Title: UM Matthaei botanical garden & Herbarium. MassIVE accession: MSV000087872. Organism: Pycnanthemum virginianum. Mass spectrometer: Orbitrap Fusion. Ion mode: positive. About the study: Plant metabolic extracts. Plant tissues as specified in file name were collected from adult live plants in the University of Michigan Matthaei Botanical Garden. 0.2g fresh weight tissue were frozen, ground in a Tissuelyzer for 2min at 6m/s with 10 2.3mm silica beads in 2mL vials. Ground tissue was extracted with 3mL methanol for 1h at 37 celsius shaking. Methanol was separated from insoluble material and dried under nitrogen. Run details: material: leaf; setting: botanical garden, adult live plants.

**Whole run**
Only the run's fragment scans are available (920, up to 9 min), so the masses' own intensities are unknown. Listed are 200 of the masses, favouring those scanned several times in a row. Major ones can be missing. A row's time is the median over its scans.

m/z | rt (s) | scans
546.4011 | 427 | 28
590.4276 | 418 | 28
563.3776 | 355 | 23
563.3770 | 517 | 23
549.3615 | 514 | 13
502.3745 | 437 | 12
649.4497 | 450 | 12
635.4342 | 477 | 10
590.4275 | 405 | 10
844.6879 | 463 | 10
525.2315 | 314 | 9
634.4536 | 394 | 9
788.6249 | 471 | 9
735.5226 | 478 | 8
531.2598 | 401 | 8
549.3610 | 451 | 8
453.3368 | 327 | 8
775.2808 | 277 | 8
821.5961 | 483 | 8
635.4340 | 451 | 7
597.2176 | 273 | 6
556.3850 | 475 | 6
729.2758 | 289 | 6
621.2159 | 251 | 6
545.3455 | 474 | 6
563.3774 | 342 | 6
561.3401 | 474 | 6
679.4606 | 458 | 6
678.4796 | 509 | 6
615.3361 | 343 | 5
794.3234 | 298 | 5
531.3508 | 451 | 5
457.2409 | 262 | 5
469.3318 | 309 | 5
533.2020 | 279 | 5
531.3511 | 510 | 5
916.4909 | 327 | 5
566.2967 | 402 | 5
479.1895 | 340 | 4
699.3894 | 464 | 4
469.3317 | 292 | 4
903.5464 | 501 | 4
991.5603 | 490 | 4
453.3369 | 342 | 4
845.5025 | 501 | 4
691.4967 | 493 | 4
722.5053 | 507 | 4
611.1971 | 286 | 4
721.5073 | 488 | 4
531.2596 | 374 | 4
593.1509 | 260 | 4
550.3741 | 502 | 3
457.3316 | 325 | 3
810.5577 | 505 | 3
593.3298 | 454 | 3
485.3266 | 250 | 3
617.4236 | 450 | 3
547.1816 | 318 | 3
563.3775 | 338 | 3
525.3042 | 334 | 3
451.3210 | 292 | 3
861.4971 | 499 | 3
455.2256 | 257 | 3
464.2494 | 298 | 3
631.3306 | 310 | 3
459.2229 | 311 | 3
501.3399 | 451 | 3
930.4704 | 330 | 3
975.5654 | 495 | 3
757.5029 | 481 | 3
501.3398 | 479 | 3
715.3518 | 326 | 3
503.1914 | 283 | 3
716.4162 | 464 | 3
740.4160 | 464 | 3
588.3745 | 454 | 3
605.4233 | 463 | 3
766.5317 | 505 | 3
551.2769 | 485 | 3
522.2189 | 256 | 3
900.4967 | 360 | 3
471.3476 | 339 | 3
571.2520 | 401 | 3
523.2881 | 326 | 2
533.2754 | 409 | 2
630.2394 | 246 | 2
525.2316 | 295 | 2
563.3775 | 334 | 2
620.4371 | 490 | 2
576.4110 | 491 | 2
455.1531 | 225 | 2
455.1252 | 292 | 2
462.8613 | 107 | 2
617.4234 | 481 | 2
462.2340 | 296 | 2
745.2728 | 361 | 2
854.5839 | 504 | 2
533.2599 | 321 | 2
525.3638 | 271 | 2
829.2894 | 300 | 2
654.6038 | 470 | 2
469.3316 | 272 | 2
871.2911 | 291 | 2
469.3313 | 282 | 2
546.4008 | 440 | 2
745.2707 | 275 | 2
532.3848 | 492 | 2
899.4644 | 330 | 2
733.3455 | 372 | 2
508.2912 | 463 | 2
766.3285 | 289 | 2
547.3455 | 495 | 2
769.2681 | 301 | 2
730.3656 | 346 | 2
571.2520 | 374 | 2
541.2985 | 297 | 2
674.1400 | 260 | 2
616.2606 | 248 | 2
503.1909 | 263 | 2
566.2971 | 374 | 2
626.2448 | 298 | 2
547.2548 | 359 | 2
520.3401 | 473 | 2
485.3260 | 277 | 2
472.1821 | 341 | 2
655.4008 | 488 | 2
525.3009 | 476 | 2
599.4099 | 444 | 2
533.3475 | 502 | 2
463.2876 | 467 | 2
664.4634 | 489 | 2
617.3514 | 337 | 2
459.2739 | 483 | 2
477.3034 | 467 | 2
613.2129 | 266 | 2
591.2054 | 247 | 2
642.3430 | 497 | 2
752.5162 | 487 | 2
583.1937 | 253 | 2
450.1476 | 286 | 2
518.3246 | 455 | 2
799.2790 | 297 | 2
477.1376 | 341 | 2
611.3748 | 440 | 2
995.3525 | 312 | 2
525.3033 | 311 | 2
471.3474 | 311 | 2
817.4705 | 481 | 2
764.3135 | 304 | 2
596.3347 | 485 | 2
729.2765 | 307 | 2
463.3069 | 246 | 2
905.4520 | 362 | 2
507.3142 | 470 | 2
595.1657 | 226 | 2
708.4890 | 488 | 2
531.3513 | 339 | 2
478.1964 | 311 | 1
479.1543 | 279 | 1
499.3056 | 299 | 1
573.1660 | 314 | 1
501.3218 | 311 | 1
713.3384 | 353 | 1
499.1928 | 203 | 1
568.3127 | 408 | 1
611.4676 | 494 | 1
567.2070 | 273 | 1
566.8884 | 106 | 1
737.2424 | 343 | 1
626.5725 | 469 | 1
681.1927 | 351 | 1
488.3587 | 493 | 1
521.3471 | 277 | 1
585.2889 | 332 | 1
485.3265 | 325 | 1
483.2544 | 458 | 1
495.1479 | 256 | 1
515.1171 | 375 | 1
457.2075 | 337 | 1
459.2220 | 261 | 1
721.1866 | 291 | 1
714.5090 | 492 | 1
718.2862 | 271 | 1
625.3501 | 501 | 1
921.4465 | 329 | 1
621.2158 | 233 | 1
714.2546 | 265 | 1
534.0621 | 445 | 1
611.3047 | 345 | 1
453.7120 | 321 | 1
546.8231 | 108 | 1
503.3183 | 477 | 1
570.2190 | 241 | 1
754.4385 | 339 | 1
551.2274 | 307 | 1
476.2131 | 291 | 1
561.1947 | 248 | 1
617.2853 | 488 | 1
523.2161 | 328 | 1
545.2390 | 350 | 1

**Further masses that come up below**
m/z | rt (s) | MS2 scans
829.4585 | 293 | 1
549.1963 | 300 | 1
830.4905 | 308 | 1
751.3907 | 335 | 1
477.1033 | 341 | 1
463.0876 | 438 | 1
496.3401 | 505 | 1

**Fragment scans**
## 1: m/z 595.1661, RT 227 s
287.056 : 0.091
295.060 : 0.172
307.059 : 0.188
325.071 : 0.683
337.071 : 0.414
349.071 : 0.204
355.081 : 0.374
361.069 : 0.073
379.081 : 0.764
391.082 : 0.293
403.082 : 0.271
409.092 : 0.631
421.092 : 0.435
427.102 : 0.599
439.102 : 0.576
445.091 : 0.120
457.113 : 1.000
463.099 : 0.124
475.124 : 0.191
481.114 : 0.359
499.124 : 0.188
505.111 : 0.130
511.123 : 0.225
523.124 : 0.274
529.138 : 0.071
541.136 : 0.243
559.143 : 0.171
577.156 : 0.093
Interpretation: [M+H]+ of Vicenin 2 (C27H30O15); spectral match. O=c1cc(-c2ccc(O)cc2)oc2c(C3OC(CO)C(O)C(O)C3O)c(O)c(C3OC(CO)C(O)C(O)C3O)c(O)c12. Compound class: Phenylpropanoids and polyketides > Flavonoids.

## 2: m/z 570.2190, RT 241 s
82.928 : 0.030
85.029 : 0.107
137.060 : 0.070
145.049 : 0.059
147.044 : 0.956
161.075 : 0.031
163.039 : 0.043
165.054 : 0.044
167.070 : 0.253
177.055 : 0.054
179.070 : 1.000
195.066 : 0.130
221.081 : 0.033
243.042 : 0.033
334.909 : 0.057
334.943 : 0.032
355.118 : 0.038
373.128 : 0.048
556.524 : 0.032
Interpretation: C26H32O13, seen as [M+NH4]+. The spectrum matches Prinsepiol-4-O-Beta-D-Glucopyranoside, c1c(C2OCC3(O)C(c4ccc(OC5OC(CO)C(O)C(O)C5O)c(OC)c4)OCC23O)ccc(O)c1OC (MSI level 2). A positional isomer or stereoisomer could give the same spectrum. Class: Lignans, neolignans and related compounds > Lignan glycosides.

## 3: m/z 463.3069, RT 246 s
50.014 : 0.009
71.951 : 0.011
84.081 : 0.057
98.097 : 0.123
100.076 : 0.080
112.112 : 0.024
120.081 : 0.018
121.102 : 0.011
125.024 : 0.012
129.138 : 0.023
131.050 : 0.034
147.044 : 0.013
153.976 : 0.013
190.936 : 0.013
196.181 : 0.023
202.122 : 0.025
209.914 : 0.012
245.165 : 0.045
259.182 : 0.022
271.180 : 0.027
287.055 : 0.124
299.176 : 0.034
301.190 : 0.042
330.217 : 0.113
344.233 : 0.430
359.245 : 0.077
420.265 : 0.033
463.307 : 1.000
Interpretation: Tentatively O=C1CC(c2ccccc2)NCCCNCCCCN(C(=O)C=Cc2ccccc2)CCCN1 or a related isomer (C28H38N4O2, [M+H]+). (p = 0.52).
Possible structures for C28H38N4O2 [M+H]+ (probability):
35% O=C1CC(c2ccccc2)NCCCNCCCCN(C(=O)C=Cc2ccccc2)CCCN1
65% none of these

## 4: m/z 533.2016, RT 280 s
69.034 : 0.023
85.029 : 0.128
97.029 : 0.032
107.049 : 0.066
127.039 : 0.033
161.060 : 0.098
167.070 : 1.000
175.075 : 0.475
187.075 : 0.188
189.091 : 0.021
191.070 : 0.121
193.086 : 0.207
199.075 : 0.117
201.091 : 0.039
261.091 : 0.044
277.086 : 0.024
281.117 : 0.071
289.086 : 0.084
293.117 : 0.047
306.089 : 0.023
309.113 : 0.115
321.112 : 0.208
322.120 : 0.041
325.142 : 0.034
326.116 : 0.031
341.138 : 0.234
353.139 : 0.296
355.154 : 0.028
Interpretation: Precursor loses C6H12O6 to 353.139. Tentatively COc1cc(C2Oc3c(OC)cc(C=CCO)cc3C2COC2OC(CO)C(O)C(O)C2O)cc(OC)c1O or a related isomer (C27H34O12, [M+H-H2O]+). (p = 0.52) Likely class: 2-arylbenzofuran flavonoids.

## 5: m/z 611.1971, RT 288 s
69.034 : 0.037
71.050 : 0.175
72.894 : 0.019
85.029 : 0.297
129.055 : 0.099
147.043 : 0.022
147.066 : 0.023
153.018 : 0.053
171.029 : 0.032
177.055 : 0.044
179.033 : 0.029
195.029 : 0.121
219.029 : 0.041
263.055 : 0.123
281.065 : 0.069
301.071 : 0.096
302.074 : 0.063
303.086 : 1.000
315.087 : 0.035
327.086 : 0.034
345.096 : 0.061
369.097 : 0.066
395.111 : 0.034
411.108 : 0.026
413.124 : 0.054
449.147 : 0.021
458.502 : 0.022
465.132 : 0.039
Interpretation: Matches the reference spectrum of Neohesperidin. Formula C28H34O15, ion [M+H]+, structure c1(O)cc(OC2OC(CO)C(O)C(O)C2OC2OC(C)C(O)C(O)C2O)cc2c1C(=O)CC(c1ccc(OC)c(O)c1)O2. The spectrum does not separate it from Hesperidin (COc1ccc(C2CC(=O)c3c(O)cc(OC4OC(COC5OC(C)C(O)C(O)C5O)C(O)C(O)C4O)cc3O2)cc1O). Compound class: Phenylpropanoids and polyketides > Flavonoids.

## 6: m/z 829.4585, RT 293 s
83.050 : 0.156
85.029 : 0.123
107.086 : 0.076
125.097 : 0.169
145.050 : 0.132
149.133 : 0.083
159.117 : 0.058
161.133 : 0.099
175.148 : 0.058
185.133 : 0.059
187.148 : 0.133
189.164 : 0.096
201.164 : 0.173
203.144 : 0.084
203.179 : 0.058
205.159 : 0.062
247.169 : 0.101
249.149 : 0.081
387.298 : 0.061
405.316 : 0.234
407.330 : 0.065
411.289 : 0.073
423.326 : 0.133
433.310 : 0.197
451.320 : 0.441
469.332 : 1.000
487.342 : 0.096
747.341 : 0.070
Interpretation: Tentatively CC1(C)CCC2(C(=O)OC3OC(CO)C(O)C(O)C3O)CCC3(C)C(=CCC4C5(C)CC(O)C(OC6OC(CO)C(O)C(O)C6O)C(C)(CO)C5CCC43C)C2C1O or a related isomer (C42H68O16, [M+H]+). (p = 0.52)

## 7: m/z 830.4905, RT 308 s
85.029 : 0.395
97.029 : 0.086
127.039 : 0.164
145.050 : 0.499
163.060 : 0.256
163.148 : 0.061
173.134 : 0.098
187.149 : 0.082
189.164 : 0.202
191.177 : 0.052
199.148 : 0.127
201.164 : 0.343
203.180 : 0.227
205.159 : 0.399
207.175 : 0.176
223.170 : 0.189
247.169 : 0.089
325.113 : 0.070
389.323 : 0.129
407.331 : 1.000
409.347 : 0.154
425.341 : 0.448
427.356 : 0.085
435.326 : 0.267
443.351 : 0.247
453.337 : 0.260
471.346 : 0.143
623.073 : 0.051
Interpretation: Tentatively CC1(C)CCC2(C(=O)OC3OC(CO)C(O)C(O)C3OC3OC(CO)C(O)C(O)C3O)CCC3(C)C(=CCC4C5(C)CC(O)C(O)C(C)(C)C5CCC43C)C2C1O or a related isomer (C42H68O15, [M+NH4]+). (p = 0.52). Likely class: Prenol lipids.
Possible structures for C42H68O15 [M+NH4]+ (probability):
33% CC1(C)CCC2(C(=O)OC3OC(CO)C(O)C(O)C3OC3OC(CO)C(O)C(O)C3O)CCC3(C)C(=CCC4C5(C)CC(O)C(O)C(C)(C)C5CCC43C)C2C1O
3% CC1(C)CCC2(C(=O)OC3OC(COC4OC(CO)C(O)C(O)C4O)C(O)C(O)C3O)CCC3(C)C(=CCC4C5(C)CC(O)C(O)C(C)(C)C5CCC43C)C2C1O
64% none of these

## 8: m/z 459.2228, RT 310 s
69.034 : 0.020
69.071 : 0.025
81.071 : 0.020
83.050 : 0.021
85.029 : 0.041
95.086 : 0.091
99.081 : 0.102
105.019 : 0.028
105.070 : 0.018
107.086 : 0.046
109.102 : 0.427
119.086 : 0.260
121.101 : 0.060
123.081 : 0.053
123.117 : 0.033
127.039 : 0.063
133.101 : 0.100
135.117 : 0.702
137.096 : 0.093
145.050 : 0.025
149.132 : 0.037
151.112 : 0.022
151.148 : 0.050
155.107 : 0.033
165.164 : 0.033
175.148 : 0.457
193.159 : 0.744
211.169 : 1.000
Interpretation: Precursor loses C12H20O10 to 135.117. Tentatively CC1=CC(=O)CC(C)(C)C1CCC(C)OC1OC(COC(=O)CC(=O)O)C(O)C(O)C1O or a related isomer (C22H34O10, [M+H]+). (p = 0.70) Likely class: Fatty Acyls.

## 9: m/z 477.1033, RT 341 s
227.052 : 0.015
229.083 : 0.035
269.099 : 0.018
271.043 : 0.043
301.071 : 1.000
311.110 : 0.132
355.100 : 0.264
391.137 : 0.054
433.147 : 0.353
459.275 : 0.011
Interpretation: Precursor loses C6H8O6 to 301.071. Tentatively 6-O-Methylscutellarin, COc1c(OC2OC(C(=O)O)C(O)C(O)C2O)cc2oc(-c3ccc(O)cc3)cc(=O)c2c1O or a related isomer (C22H20O12, [M+H]+). A better scan would help confirm this. (p = 0.53).
Possible structures for C22H20O12 [M+H]+ (probability):
11% 6-O-Methylscutellarin, COc1c(OC2OC(C(=O)O)C(O)C(O)C2O)cc2oc(-c3ccc(O)cc3)cc(=O)c2c1O
6% COc1ccc(-c2cc(=O)c3c(O)cc(O)cc3o2)cc1OC1OC(C(=O)O)C(O)C(O)C1O
5% Diosmetin 7-glucuronide, COc1ccc(-c2cc(=O)c3c(O)cc(OC4OC(C(=O)O)C(O)C(O)C4O)cc3o2)cc1O
5% COc1ccc(-c2cc(=O)c3c(O)c(O)c(OC4OC(C(=O)O)C(O)C(O)C4O)cc3o2)cc1
3% Chrysoeriol glucuronide, COc1cc(-c2cc(=O)c3c(O)cc(OC4OC(C(=O)O)C(O)C(O)C4O)cc3o2)ccc1O
70% none of these

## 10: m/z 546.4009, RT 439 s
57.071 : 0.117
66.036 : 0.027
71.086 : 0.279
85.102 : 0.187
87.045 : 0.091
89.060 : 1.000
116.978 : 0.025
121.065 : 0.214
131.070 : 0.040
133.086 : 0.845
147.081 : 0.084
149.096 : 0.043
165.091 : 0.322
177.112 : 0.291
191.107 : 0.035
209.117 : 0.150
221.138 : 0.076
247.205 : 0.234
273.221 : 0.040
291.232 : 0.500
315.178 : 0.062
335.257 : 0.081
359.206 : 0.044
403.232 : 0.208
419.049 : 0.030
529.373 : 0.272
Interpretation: Tentatively CCCCCCCCCc1ccc(OCCOCCOCCOCCOCCOCCOCCO)cc1 or a related isomer (C29H52O8, [M+NH4]+). (p = 0.52). Likely class: Benzene and substituted derivatives.
Possible structures for C29H52O8 [M+NH4]+ (probability):
22% CCCCCCCCCc1ccc(OCCOCCOCCOCCOCCOCCOCCO)cc1
18% CCCCCCC(C)(C)c1ccc(OCCOCCOCCOCCOCCOCCOCCO)cc1
60% none of these

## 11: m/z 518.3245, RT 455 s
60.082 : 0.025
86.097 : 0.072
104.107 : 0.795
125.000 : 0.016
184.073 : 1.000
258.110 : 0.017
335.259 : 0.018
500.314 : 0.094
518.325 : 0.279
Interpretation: Lipid: LPC 18:3 (C26H48NO7P, [M+H]+).

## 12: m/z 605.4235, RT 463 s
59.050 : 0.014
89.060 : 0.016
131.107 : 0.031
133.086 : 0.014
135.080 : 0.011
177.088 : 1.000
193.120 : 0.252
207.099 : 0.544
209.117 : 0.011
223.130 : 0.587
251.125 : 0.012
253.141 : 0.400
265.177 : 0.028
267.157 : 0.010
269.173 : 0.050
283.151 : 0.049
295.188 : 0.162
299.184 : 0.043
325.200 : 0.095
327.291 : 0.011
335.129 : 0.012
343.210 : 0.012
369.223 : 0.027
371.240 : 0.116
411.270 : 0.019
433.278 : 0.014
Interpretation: Tentatively Polidocanol, CCCCCCCCCCCCOCCOCCOCCOCCOCCOCCOCCOCCOCCO or a related isomer (C30H62O10, [M+Na]+). This ion alone may not settle the call. (p = 0.70)

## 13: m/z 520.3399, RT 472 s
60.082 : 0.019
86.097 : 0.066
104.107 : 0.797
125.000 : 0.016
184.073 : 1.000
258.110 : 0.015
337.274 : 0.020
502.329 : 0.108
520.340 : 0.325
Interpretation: Level 3: LPC 18:2 | C26H50NO7P | [M+H]+.

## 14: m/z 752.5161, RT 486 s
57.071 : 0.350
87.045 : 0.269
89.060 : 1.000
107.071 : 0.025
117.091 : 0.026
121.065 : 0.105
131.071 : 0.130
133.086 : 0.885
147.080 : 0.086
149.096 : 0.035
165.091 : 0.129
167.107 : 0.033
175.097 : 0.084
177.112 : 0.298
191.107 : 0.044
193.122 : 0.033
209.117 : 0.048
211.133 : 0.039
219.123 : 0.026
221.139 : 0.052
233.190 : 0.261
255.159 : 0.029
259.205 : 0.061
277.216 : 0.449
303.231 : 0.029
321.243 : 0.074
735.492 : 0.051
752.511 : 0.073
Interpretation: [M+NH4]+ of C38H70O13, probably CC(C)(C)CC(C)(C)c1ccc(OCCOCCOCCOCCOCCOCCOCCOCCOCCOCCOCCOCCO)cc1. (p = 0.74). Likely class: Benzene and substituted derivatives.
Possible structures for C38H70O13 [M+NH4]+ (probability):
74% CC(C)(C)CC(C)(C)c1ccc(OCCOCCOCCOCCOCCOCCOCCOCCOCCOCCOCCOCCO)cc1
4% CCCCCCCCc1ccc(OCCOCCOCCOCCOCCOCCOCCOCCOCCOCCOCCOCCO)cc1
22% none of these

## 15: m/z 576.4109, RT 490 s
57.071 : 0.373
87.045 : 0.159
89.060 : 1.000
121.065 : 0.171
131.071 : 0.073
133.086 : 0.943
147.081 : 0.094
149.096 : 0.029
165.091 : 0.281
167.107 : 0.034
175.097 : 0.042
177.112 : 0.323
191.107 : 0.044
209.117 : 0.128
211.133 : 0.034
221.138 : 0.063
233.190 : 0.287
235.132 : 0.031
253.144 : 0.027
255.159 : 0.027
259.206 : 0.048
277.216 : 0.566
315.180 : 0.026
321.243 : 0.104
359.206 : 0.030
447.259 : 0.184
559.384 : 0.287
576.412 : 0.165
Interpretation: Precursor loses NH3 to 559.384. Tentatively Anapoe-X-114, CC(C)(C)CC(C)(C)c1ccc(OCCOCCOCCOCCOCCOCCOCCOCCO)cc1 (C30H54O9, [M+NH4]+). (p = 0.54).
Possible structures for C30H54O9 [M+NH4]+ (probability):
54% Anapoe-X-114, CC(C)(C)CC(C)(C)c1ccc(OCCOCCOCCOCCOCCOCCOCCOCCO)cc1
11% CCCCCCCCc1ccc(OCCOCCOCCOCCOCCOCCOCCOCCO)cc1
35% none of these

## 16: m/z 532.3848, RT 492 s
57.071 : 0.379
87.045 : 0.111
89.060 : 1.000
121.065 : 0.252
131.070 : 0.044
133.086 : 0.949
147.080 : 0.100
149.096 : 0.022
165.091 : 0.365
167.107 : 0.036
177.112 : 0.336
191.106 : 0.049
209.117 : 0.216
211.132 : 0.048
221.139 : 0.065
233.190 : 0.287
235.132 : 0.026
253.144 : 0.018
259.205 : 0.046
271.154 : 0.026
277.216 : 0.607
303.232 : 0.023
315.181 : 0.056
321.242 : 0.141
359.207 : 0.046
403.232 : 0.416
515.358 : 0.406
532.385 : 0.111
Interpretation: Precursor loses NH3 to 515.358. [M+NH4]+ of C28H50O8, probably CC(C)(C)CC(C)(C)c1ccc(OCCOCCOCCOCCOCCOCCOCCO)cc1. (p = 0.79). Likely class: Benzene and substituted derivatives.
Possible structures for C28H50O8 [M+NH4]+ (probability):
79% CC(C)(C)CC(C)(C)c1ccc(OCCOCCOCCOCCOCCOCCOCCO)cc1
21% none of these

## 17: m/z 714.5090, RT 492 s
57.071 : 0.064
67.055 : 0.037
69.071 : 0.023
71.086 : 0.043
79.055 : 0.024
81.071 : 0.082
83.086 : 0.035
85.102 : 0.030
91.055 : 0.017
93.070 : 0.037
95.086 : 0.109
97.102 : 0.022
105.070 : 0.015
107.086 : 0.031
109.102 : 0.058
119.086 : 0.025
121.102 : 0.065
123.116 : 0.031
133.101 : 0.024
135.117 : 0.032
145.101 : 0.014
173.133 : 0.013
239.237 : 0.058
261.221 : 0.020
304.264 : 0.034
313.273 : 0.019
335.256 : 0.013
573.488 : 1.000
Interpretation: Fragments are those of a phosphatidylethanolamine. Mass fits PE 34:3, C39H72NO8P, as [M+H]+.

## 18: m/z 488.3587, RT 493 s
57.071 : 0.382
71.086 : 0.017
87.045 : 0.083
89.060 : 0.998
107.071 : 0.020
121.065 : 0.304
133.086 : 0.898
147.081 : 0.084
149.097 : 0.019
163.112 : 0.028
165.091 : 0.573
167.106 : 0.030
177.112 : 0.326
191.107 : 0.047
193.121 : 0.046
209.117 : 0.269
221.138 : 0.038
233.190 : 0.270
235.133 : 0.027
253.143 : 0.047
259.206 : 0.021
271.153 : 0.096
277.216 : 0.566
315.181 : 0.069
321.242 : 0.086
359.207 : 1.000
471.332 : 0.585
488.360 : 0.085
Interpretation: Precursor loses NH3 to 471.332. [M+NH4]+ of C26H46O7, probably CC(C)(C)CC(C)(C)c1ccc(OCCOCCOCCOCCOCCOCCO)cc1. (p = 0.78). Likely class: Benzene and substituted derivatives.
Possible structures for C26H46O7 [M+NH4]+ (probability):
78% CC(C)(C)CC(C)(C)c1ccc(OCCOCCOCCOCCOCCOCCO)cc1
22% none of these

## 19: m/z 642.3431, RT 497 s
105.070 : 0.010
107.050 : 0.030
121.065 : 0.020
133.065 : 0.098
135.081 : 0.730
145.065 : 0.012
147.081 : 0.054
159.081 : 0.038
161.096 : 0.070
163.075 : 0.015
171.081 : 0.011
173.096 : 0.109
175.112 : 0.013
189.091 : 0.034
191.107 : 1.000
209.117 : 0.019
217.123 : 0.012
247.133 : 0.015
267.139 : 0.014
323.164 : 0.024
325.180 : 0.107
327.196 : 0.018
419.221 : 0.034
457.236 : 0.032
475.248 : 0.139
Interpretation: [M+NH4]+ of C39H44O7, probably CC(C)(c1ccc(OCC(O)COc2ccc(C(C)(C)c3ccc(OCC4CO4)cc3)cc2)cc1)c1ccc(OCC2CO2)cc1. (p = 0.70). Likely class: Benzene and substituted derivatives.
Possible structures for C39H44O7 [M+NH4]+ (probability):
70% CC(C)(c1ccc(OCC(O)COc2ccc(C(C)(C)c3ccc(OCC4CO4)cc3)cc2)cc1)c1ccc(OCC2CO2)cc1
30% none of these

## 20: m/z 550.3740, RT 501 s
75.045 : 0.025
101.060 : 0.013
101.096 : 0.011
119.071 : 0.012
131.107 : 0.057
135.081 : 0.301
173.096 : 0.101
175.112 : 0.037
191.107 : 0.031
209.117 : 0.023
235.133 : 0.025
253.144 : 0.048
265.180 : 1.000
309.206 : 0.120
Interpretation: Tentatively CCCCOCCOCC(O)COc1ccc(C(C)(C)c2ccc(OCC(O)COCCCC)cc2)cc1 (C31H48O7, [M+NH4]+). (p = 0.65). Likely class: Benzene and substituted derivatives.
Possible structures for C31H48O7 [M+NH4]+ (probability):
65% CCCCOCCOCC(O)COc1ccc(C(C)(C)c2ccc(OCC(O)COCCCC)cc2)cc1
3% CC(C)COCCOCC(O)COc1ccc(C(C)(C)c2ccc(OCC(O)COCC(C)C)cc2)cc1 (in silico)
32% none of these

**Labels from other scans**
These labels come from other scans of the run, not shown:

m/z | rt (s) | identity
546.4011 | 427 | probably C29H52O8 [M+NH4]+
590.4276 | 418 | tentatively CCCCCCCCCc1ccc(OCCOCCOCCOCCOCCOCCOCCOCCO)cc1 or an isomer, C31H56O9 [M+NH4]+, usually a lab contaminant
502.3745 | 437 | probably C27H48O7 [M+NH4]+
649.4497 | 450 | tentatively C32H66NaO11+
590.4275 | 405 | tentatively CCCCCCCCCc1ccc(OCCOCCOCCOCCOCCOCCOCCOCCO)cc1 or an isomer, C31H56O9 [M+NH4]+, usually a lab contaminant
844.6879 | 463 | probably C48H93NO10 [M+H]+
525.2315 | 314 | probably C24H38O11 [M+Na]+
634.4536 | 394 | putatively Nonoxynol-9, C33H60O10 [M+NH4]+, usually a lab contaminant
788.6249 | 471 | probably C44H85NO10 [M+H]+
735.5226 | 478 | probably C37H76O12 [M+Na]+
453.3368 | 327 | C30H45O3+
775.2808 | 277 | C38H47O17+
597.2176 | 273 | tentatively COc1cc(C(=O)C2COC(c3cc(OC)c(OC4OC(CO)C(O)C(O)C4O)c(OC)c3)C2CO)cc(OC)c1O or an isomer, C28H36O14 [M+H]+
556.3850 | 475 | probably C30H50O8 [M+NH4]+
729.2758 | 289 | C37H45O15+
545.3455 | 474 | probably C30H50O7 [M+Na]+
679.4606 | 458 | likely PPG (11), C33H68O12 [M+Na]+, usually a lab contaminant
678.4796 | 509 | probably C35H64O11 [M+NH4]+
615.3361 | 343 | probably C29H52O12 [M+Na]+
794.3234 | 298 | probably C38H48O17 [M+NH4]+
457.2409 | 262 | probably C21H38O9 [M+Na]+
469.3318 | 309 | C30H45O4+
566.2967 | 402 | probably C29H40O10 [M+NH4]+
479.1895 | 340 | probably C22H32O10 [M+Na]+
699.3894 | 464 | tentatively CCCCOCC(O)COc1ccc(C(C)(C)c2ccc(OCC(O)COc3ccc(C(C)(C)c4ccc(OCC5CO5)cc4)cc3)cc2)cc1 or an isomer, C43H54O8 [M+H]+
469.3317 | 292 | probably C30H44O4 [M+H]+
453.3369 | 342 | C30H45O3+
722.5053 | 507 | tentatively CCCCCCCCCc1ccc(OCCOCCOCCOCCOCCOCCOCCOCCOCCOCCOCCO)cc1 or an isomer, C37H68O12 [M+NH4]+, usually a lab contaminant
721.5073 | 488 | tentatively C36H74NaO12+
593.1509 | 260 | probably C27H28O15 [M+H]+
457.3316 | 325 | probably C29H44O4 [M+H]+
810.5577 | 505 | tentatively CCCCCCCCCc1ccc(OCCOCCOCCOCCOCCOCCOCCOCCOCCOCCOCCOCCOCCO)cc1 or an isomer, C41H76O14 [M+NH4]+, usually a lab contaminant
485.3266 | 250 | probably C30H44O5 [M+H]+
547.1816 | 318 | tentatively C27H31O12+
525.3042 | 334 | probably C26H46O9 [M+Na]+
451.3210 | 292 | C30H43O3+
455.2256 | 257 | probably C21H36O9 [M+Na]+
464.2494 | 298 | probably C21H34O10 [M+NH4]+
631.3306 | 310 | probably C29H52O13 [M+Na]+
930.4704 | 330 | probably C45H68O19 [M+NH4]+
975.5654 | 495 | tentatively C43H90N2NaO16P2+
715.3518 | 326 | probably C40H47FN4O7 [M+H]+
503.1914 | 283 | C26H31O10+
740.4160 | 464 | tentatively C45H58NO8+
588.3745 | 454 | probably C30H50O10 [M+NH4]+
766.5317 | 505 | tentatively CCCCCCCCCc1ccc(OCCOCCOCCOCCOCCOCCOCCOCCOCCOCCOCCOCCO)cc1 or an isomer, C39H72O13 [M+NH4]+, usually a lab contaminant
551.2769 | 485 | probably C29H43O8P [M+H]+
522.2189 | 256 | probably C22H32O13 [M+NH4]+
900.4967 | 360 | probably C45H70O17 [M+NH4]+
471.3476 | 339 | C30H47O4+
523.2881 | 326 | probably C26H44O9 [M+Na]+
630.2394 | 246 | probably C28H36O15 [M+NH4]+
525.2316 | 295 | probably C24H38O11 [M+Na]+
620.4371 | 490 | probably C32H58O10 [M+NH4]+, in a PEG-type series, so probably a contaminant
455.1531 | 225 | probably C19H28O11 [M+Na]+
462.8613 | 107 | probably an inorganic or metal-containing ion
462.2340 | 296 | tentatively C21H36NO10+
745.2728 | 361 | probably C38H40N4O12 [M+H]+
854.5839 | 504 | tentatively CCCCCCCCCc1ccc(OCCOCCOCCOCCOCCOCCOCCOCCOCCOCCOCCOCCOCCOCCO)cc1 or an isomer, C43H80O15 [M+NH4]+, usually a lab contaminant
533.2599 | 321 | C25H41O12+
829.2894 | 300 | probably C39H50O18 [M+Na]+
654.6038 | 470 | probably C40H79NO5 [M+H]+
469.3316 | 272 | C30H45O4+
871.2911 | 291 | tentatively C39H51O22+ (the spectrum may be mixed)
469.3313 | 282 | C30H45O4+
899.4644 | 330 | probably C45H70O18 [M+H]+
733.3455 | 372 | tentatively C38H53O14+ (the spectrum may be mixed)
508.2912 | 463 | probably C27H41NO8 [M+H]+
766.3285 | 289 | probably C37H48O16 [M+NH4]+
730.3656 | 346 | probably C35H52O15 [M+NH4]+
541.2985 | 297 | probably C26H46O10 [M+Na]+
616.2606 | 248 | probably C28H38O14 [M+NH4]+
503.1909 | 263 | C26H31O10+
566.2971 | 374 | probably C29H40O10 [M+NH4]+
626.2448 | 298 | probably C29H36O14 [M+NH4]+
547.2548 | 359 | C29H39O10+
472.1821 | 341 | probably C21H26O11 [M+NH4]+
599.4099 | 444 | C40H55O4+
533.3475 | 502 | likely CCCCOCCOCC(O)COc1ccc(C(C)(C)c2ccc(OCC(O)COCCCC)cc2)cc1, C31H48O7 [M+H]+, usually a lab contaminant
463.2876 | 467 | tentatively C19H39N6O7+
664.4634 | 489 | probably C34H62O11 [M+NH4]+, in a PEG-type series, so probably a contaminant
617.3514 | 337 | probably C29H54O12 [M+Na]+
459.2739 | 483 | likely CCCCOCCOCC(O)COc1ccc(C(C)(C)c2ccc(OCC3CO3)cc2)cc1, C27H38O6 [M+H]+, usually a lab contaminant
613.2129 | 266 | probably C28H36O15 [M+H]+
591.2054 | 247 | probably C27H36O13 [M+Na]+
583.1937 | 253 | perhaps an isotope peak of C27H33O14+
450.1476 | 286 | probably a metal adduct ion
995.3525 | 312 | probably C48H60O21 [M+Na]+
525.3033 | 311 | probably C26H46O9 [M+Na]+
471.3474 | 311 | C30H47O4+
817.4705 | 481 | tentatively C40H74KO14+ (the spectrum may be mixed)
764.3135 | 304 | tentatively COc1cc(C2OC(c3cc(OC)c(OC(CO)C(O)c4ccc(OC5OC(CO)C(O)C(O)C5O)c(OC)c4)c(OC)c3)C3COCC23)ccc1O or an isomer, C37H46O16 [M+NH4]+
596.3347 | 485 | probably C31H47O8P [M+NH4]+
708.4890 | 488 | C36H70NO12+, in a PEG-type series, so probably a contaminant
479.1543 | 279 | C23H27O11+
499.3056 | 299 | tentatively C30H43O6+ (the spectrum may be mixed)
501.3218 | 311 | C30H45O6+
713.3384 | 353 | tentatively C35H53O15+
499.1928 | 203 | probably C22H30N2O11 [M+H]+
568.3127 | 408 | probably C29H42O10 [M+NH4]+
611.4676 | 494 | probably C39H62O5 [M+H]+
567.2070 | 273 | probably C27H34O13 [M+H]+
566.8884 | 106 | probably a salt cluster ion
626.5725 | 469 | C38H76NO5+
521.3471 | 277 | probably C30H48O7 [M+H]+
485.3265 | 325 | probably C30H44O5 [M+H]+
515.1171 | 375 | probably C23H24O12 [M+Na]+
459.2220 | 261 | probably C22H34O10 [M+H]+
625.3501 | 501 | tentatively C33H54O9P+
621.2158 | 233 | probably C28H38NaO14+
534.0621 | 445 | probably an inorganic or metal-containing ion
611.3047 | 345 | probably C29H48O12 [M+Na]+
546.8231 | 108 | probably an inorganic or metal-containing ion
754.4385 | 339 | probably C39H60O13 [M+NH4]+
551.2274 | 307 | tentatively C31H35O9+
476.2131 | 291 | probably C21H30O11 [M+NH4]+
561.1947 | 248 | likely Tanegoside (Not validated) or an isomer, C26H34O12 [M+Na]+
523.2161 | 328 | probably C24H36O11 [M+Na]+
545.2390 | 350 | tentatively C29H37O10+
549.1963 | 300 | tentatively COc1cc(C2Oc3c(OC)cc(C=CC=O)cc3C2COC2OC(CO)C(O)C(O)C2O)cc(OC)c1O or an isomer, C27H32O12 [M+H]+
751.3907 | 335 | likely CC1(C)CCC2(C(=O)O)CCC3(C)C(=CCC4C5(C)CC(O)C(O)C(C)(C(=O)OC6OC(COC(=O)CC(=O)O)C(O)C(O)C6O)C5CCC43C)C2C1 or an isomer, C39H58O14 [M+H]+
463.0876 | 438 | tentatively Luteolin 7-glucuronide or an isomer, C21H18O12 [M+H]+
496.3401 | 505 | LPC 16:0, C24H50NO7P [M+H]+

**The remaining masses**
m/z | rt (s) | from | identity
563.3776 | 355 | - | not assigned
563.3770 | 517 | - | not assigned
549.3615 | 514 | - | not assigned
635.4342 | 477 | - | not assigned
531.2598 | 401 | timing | probably [M+H-H2O]+ of the molecule that gives 566.2967 (C29H40O10)
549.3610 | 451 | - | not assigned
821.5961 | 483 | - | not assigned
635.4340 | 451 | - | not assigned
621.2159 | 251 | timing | probably [M+Na]+ of the molecule that gives 616.2606 (C28H38O14)
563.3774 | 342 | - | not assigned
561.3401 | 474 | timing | probably [M+Na]+ of the molecule that gives 556.3850 (C30H50O8)
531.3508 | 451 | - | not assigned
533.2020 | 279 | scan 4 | tentatively COc1cc(C2Oc3c(OC)cc(C=CCO)cc3C2COC2OC(CO)C(O)C(O)C2O)cc(OC)c1O or an isomer, C27H34O12 [M+H-H2O]+
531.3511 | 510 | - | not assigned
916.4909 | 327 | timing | probably [M+NH4]+ of the molecule that gives 899.4644 (C45H70O18)
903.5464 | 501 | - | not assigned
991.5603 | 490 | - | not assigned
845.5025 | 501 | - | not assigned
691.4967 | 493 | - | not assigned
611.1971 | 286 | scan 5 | putatively Neohesperidin or an isomer, C28H34O15 [M+H]+
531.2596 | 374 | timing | probably [M+H-H2O]+ of the molecule that gives 566.2971 (C29H40O10)
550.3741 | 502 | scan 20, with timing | probably [M+NH4]+ of the molecule that gives 533.3475 (C31H48O7), usually a lab contaminant
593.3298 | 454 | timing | probably [M+Na]+ of the molecule that gives 588.3745 (C30H50O10)
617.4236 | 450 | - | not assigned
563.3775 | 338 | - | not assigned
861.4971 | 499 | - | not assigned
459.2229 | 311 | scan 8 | tentatively CC1=CC(=O)CC(C)(C)C1CCC(C)OC1OC(COC(=O)CC(=O)O)C(O)C(O)C1O or an isomer, C22H34O10 [M+H]+
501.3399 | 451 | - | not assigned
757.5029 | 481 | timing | probably [M+2Na-H]+ of the molecule that gives 735.5226 (C37H76O12)
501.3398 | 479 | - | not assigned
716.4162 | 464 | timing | probably [M+NH4]+ of the molecule that gives 699.3894 (C43H54O8)
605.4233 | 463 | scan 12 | tentatively Polidocanol or an isomer, C30H62O10 [M+Na]+, usually a lab contaminant
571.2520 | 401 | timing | probably [M+Na]+ of the molecule that gives 566.2967 (C29H40O10)
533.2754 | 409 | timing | probably [M+H-H2O]+ of the molecule that gives 568.3127 (C29H42O10)
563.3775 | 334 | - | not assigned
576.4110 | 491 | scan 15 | tentatively Anapoe-X-114, C30H54O9 [M+NH4]+, usually a lab contaminant
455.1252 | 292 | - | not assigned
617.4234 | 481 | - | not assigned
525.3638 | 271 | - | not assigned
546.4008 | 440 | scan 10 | tentatively CCCCCCCCCc1ccc(OCCOCCOCCOCCOCCOCCOCCO)cc1 or an isomer, C29H52O8 [M+NH4]+, usually a lab contaminant
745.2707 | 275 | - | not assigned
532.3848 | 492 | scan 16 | likely CC(C)(C)CC(C)(C)c1ccc(OCCOCCOCCOCCOCCOCCOCCO)cc1, C28H50O8 [M+NH4]+, usually a lab contaminant
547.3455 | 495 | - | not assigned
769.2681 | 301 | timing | probably [M+Na]+ of the molecule that gives 764.3135 (C37H46O16)
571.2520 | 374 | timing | probably [M+Na]+ of the molecule that gives 566.2971 (C29H40O10)
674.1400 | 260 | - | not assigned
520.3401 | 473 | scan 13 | LPC 18:2, C26H50NO7P [M+H]+
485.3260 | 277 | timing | probably [M+H-2H2O]+ of the molecule that gives 521.3471 (C30H48O7)
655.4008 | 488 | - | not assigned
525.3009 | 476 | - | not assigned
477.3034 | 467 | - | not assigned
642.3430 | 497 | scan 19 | likely CC(C)(c1ccc(OCC(O)COc2ccc(C(C)(C)c3ccc(OCC4CO4)cc3)cc2)cc1)c1ccc(OCC2CO2)cc1, C39H44O7 [M+NH4]+, usually a lab contaminant
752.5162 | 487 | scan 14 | likely CC(C)(C)CC(C)(C)c1ccc(OCCOCCOCCOCCOCCOCCOCCOCCOCCOCCOCCOCCO)cc1, C38H70O13 [M+NH4]+, usually a lab contaminant
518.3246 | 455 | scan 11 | LPC 18:3, C26H48NO7P [M+H]+
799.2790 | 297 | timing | probably [M+Na]+ of the molecule that gives 794.3234 (C38H48O17)
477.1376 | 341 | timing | probably [M+Na]+ of the molecule that gives 472.1821 (C21H26O11)
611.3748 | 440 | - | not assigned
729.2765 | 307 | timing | probably [M+H-H2O]+ of the molecule that gives 764.3135 (C37H46O16)
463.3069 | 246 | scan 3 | tentatively O=C1CC(c2ccccc2)NCCCNCCCCN(C(=O)C=Cc2ccccc2)CCCN1 or an isomer, C28H38N4O2 [M+H]+
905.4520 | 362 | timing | probably [M+Na]+ of the molecule that gives 900.4967 (C45H70O17)
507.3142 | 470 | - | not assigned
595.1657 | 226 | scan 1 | putatively Vicenin 2, C27H30O15 [M+H]+
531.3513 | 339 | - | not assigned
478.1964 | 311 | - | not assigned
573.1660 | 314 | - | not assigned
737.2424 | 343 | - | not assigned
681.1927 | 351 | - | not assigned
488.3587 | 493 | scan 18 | likely CC(C)(C)CC(C)(C)c1ccc(OCCOCCOCCOCCOCCOCCO)cc1, C26H46O7 [M+NH4]+, usually a lab contaminant
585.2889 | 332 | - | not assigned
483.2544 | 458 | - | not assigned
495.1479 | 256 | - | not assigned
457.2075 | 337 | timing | probably [M+H]+ of the molecule that gives 479.1895 (C22H32O10)
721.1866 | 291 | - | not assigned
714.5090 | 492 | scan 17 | PE 34:3, C39H72NO8P [M+H]+
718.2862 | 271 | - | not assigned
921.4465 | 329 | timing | probably [M+Na]+ of the molecule that gives 899.4644 (C45H70O18)
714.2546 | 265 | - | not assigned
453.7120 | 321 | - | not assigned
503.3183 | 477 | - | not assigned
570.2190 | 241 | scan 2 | putatively Prinsepiol-4-O-Beta-D-Glucopyranoside or an isomer, C26H32O13 [M+NH4]+
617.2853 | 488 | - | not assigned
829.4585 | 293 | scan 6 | tentatively CC1(C)CCC2(C(=O)OC3OC(CO)C(O)C(O)C3O)CCC3(C)C(=CCC4C5(C)CC(O)C(OC6OC(CO)C(O)C(O)C6O)C(C)(CO)C5CCC43C)C2C1O or an isomer, C42H68O16 [M+H]+
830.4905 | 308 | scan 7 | tentatively CC1(C)CCC2(C(=O)OC3OC(CO)C(O)C(O)C3OC3OC(CO)C(O)C(O)C3O)CCC3(C)C(=CCC4C5(C)CC(O)C(O)C(C)(C)C5CCC43C)C2C1O or an isomer, C42H68O15 [M+NH4]+
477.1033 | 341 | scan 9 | tentatively 6-O-Methylscutellarin or an isomer, C22H20O12 [M+H]+

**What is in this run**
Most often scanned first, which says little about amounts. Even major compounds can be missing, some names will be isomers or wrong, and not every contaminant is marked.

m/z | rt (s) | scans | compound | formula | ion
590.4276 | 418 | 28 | tentatively CCCCCCCCCc1ccc(OCCOCCOCCOCCOCCOCCOCCOCCO)cc1 or an isomer, usually a lab contaminant | C31H56O9 | [M+NH4]+
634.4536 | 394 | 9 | putatively Nonoxynol-9, usually a lab contaminant | C33H60O10 | [M+NH4]+
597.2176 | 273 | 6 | tentatively COc1cc(C(=O)C2COC(c3cc(OC)c(OC4OC(CO)C(O)C(O)C4O)c(OC)c3)C2CO)cc(OC)c1O or an isomer | C28H36O14 | [M+H]+
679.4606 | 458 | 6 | likely PPG (11), usually a lab contaminant | C33H68O12 | [M+Na]+
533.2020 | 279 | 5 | tentatively COc1cc(C2Oc3c(OC)cc(C=CCO)cc3C2COC2OC(CO)C(O)C(O)C2O)cc(OC)c1O or an isomer | C27H34O12 | [M+H-H2O]+
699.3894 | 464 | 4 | tentatively CCCCOCC(O)COc1ccc(C(C)(C)c2ccc(OCC(O)COc3ccc(C(C)(C)c4ccc(OCC5CO5)cc4)cc3)cc2)cc1 or an isomer | C43H54O8 | [M+H]+
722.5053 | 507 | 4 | tentatively CCCCCCCCCc1ccc(OCCOCCOCCOCCOCCOCCOCCOCCOCCOCCOCCO)cc1 or an isomer, usually a lab contaminant | C37H68O12 | [M+NH4]+
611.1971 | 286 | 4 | putatively Neohesperidin or an isomer | C28H34O15 | [M+H]+
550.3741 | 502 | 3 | likely CCCCOCCOCC(O)COc1ccc(C(C)(C)c2ccc(OCC(O)COCCCC)cc2)cc1, usually a lab contaminant | C31H48O7 | probably [M+NH4]+
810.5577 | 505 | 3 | tentatively CCCCCCCCCc1ccc(OCCOCCOCCOCCOCCOCCOCCOCCOCCOCCOCCOCCOCCO)cc1 or an isomer, usually a lab contaminant | C41H76O14 | [M+NH4]+
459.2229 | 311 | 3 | tentatively CC1=CC(=O)CC(C)(C)C1CCC(C)OC1OC(COC(=O)CC(=O)O)C(O)C(O)C1O or an isomer | C22H34O10 | [M+H]+
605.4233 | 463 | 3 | tentatively Polidocanol or an isomer, usually a lab contaminant | C30H62O10 | [M+Na]+
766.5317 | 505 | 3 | tentatively CCCCCCCCCc1ccc(OCCOCCOCCOCCOCCOCCOCCOCCOCCOCCOCCOCCO)cc1 or an isomer, usually a lab contaminant | C39H72O13 | [M+NH4]+
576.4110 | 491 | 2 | tentatively Anapoe-X-114, usually a lab contaminant | C30H54O9 | [M+NH4]+
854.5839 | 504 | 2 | tentatively CCCCCCCCCc1ccc(OCCOCCOCCOCCOCCOCCOCCOCCOCCOCCOCCOCCOCCOCCO)cc1 or an isomer, usually a lab contaminant | C43H80O15 | [M+NH4]+
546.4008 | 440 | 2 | tentatively CCCCCCCCCc1ccc(OCCOCCOCCOCCOCCOCCOCCO)cc1 or an isomer, usually a lab contaminant | C29H52O8 | [M+NH4]+
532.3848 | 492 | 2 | likely CC(C)(C)CC(C)(C)c1ccc(OCCOCCOCCOCCOCCOCCOCCO)cc1, usually a lab contaminant | C28H50O8 | [M+NH4]+
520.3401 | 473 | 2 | LPC 18:2 | C26H50NO7P | [M+H]+
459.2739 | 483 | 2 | likely CCCCOCCOCC(O)COc1ccc(C(C)(C)c2ccc(OCC3CO3)cc2)cc1, usually a lab contaminant | C27H38O6 | [M+H]+
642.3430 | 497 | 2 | likely CC(C)(c1ccc(OCC(O)COc2ccc(C(C)(C)c3ccc(OCC4CO4)cc3)cc2)cc1)c1ccc(OCC2CO2)cc1, usually a lab contaminant | C39H44O7 | [M+NH4]+
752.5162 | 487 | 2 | likely CC(C)(C)CC(C)(C)c1ccc(OCCOCCOCCOCCOCCOCCOCCOCCOCCOCCOCCOCCO)cc1, usually a lab contaminant | C38H70O13 | [M+NH4]+
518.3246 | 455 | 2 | LPC 18:3 | C26H48NO7P | [M+H]+
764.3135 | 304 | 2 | tentatively COc1cc(C2OC(c3cc(OC)c(OC(CO)C(O)c4ccc(OC5OC(CO)C(O)C(O)C5O)c(OC)c4)c(OC)c3)C3COCC23)ccc1O or an isomer | C37H46O16 | [M+NH4]+
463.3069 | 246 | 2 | tentatively O=C1CC(c2ccccc2)NCCCNCCCCN(C(=O)C=Cc2ccccc2)CCCN1 or an isomer | C28H38N4O2 | [M+H]+
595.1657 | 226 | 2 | putatively Vicenin 2 | C27H30O15 | [M+H]+
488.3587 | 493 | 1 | likely CC(C)(C)CC(C)(C)c1ccc(OCCOCCOCCOCCOCCOCCO)cc1, usually a lab contaminant | C26H46O7 | [M+NH4]+
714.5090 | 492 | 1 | PE 34:3 | C39H72NO8P | [M+H]+
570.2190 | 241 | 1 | putatively Prinsepiol-4-O-Beta-D-Glucopyranoside or an isomer | C26H32O13 | [M+NH4]+
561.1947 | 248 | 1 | likely Tanegoside (Not validated) or an isomer | C26H34O12 | [M+Na]+
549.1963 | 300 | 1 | tentatively COc1cc(C2Oc3c(OC)cc(C=CC=O)cc3C2COC2OC(CO)C(O)C(O)C2O)cc(OC)c1O or an isomer | C27H32O12 | [M+H]+
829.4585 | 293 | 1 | tentatively CC1(C)CCC2(C(=O)OC3OC(CO)C(O)C(O)C3O)CCC3(C)C(=CCC4C5(C)CC(O)C(OC6OC(CO)C(O)C(O)C6O)C(C)(CO)C5CCC43C)C2C1O or an isomer | C42H68O16 | [M+H]+
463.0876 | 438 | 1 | tentatively Luteolin 7-glucuronide or an isomer | C21H18O12 | [M+H]+
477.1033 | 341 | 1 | tentatively 6-O-Methylscutellarin or an isomer | C22H20O12 | [M+H]+
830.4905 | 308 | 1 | tentatively CC1(C)CCC2(C(=O)OC3OC(CO)C(O)C(O)C3OC3OC(CO)C(O)C(O)C3O)CCC3(C)C(=CCC4C5(C)CC(O)C(O)C(C)(C)C5CCC43C)C2C1O or an isomer | C42H68O15 | [M+NH4]+
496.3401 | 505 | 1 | LPC 16:0 | C24H50NO7P | [M+H]+
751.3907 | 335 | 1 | likely CC1(C)CCC2(C(=O)O)CCC3(C)C(=CCC4C5(C)CC(O)C(O)C(C)(C(=O)OC6OC(COC(=O)CC(=O)O)C(O)C(O)C6O)C5CCC43C)C2C1 or an isomer | C39H58O14 | [M+H]+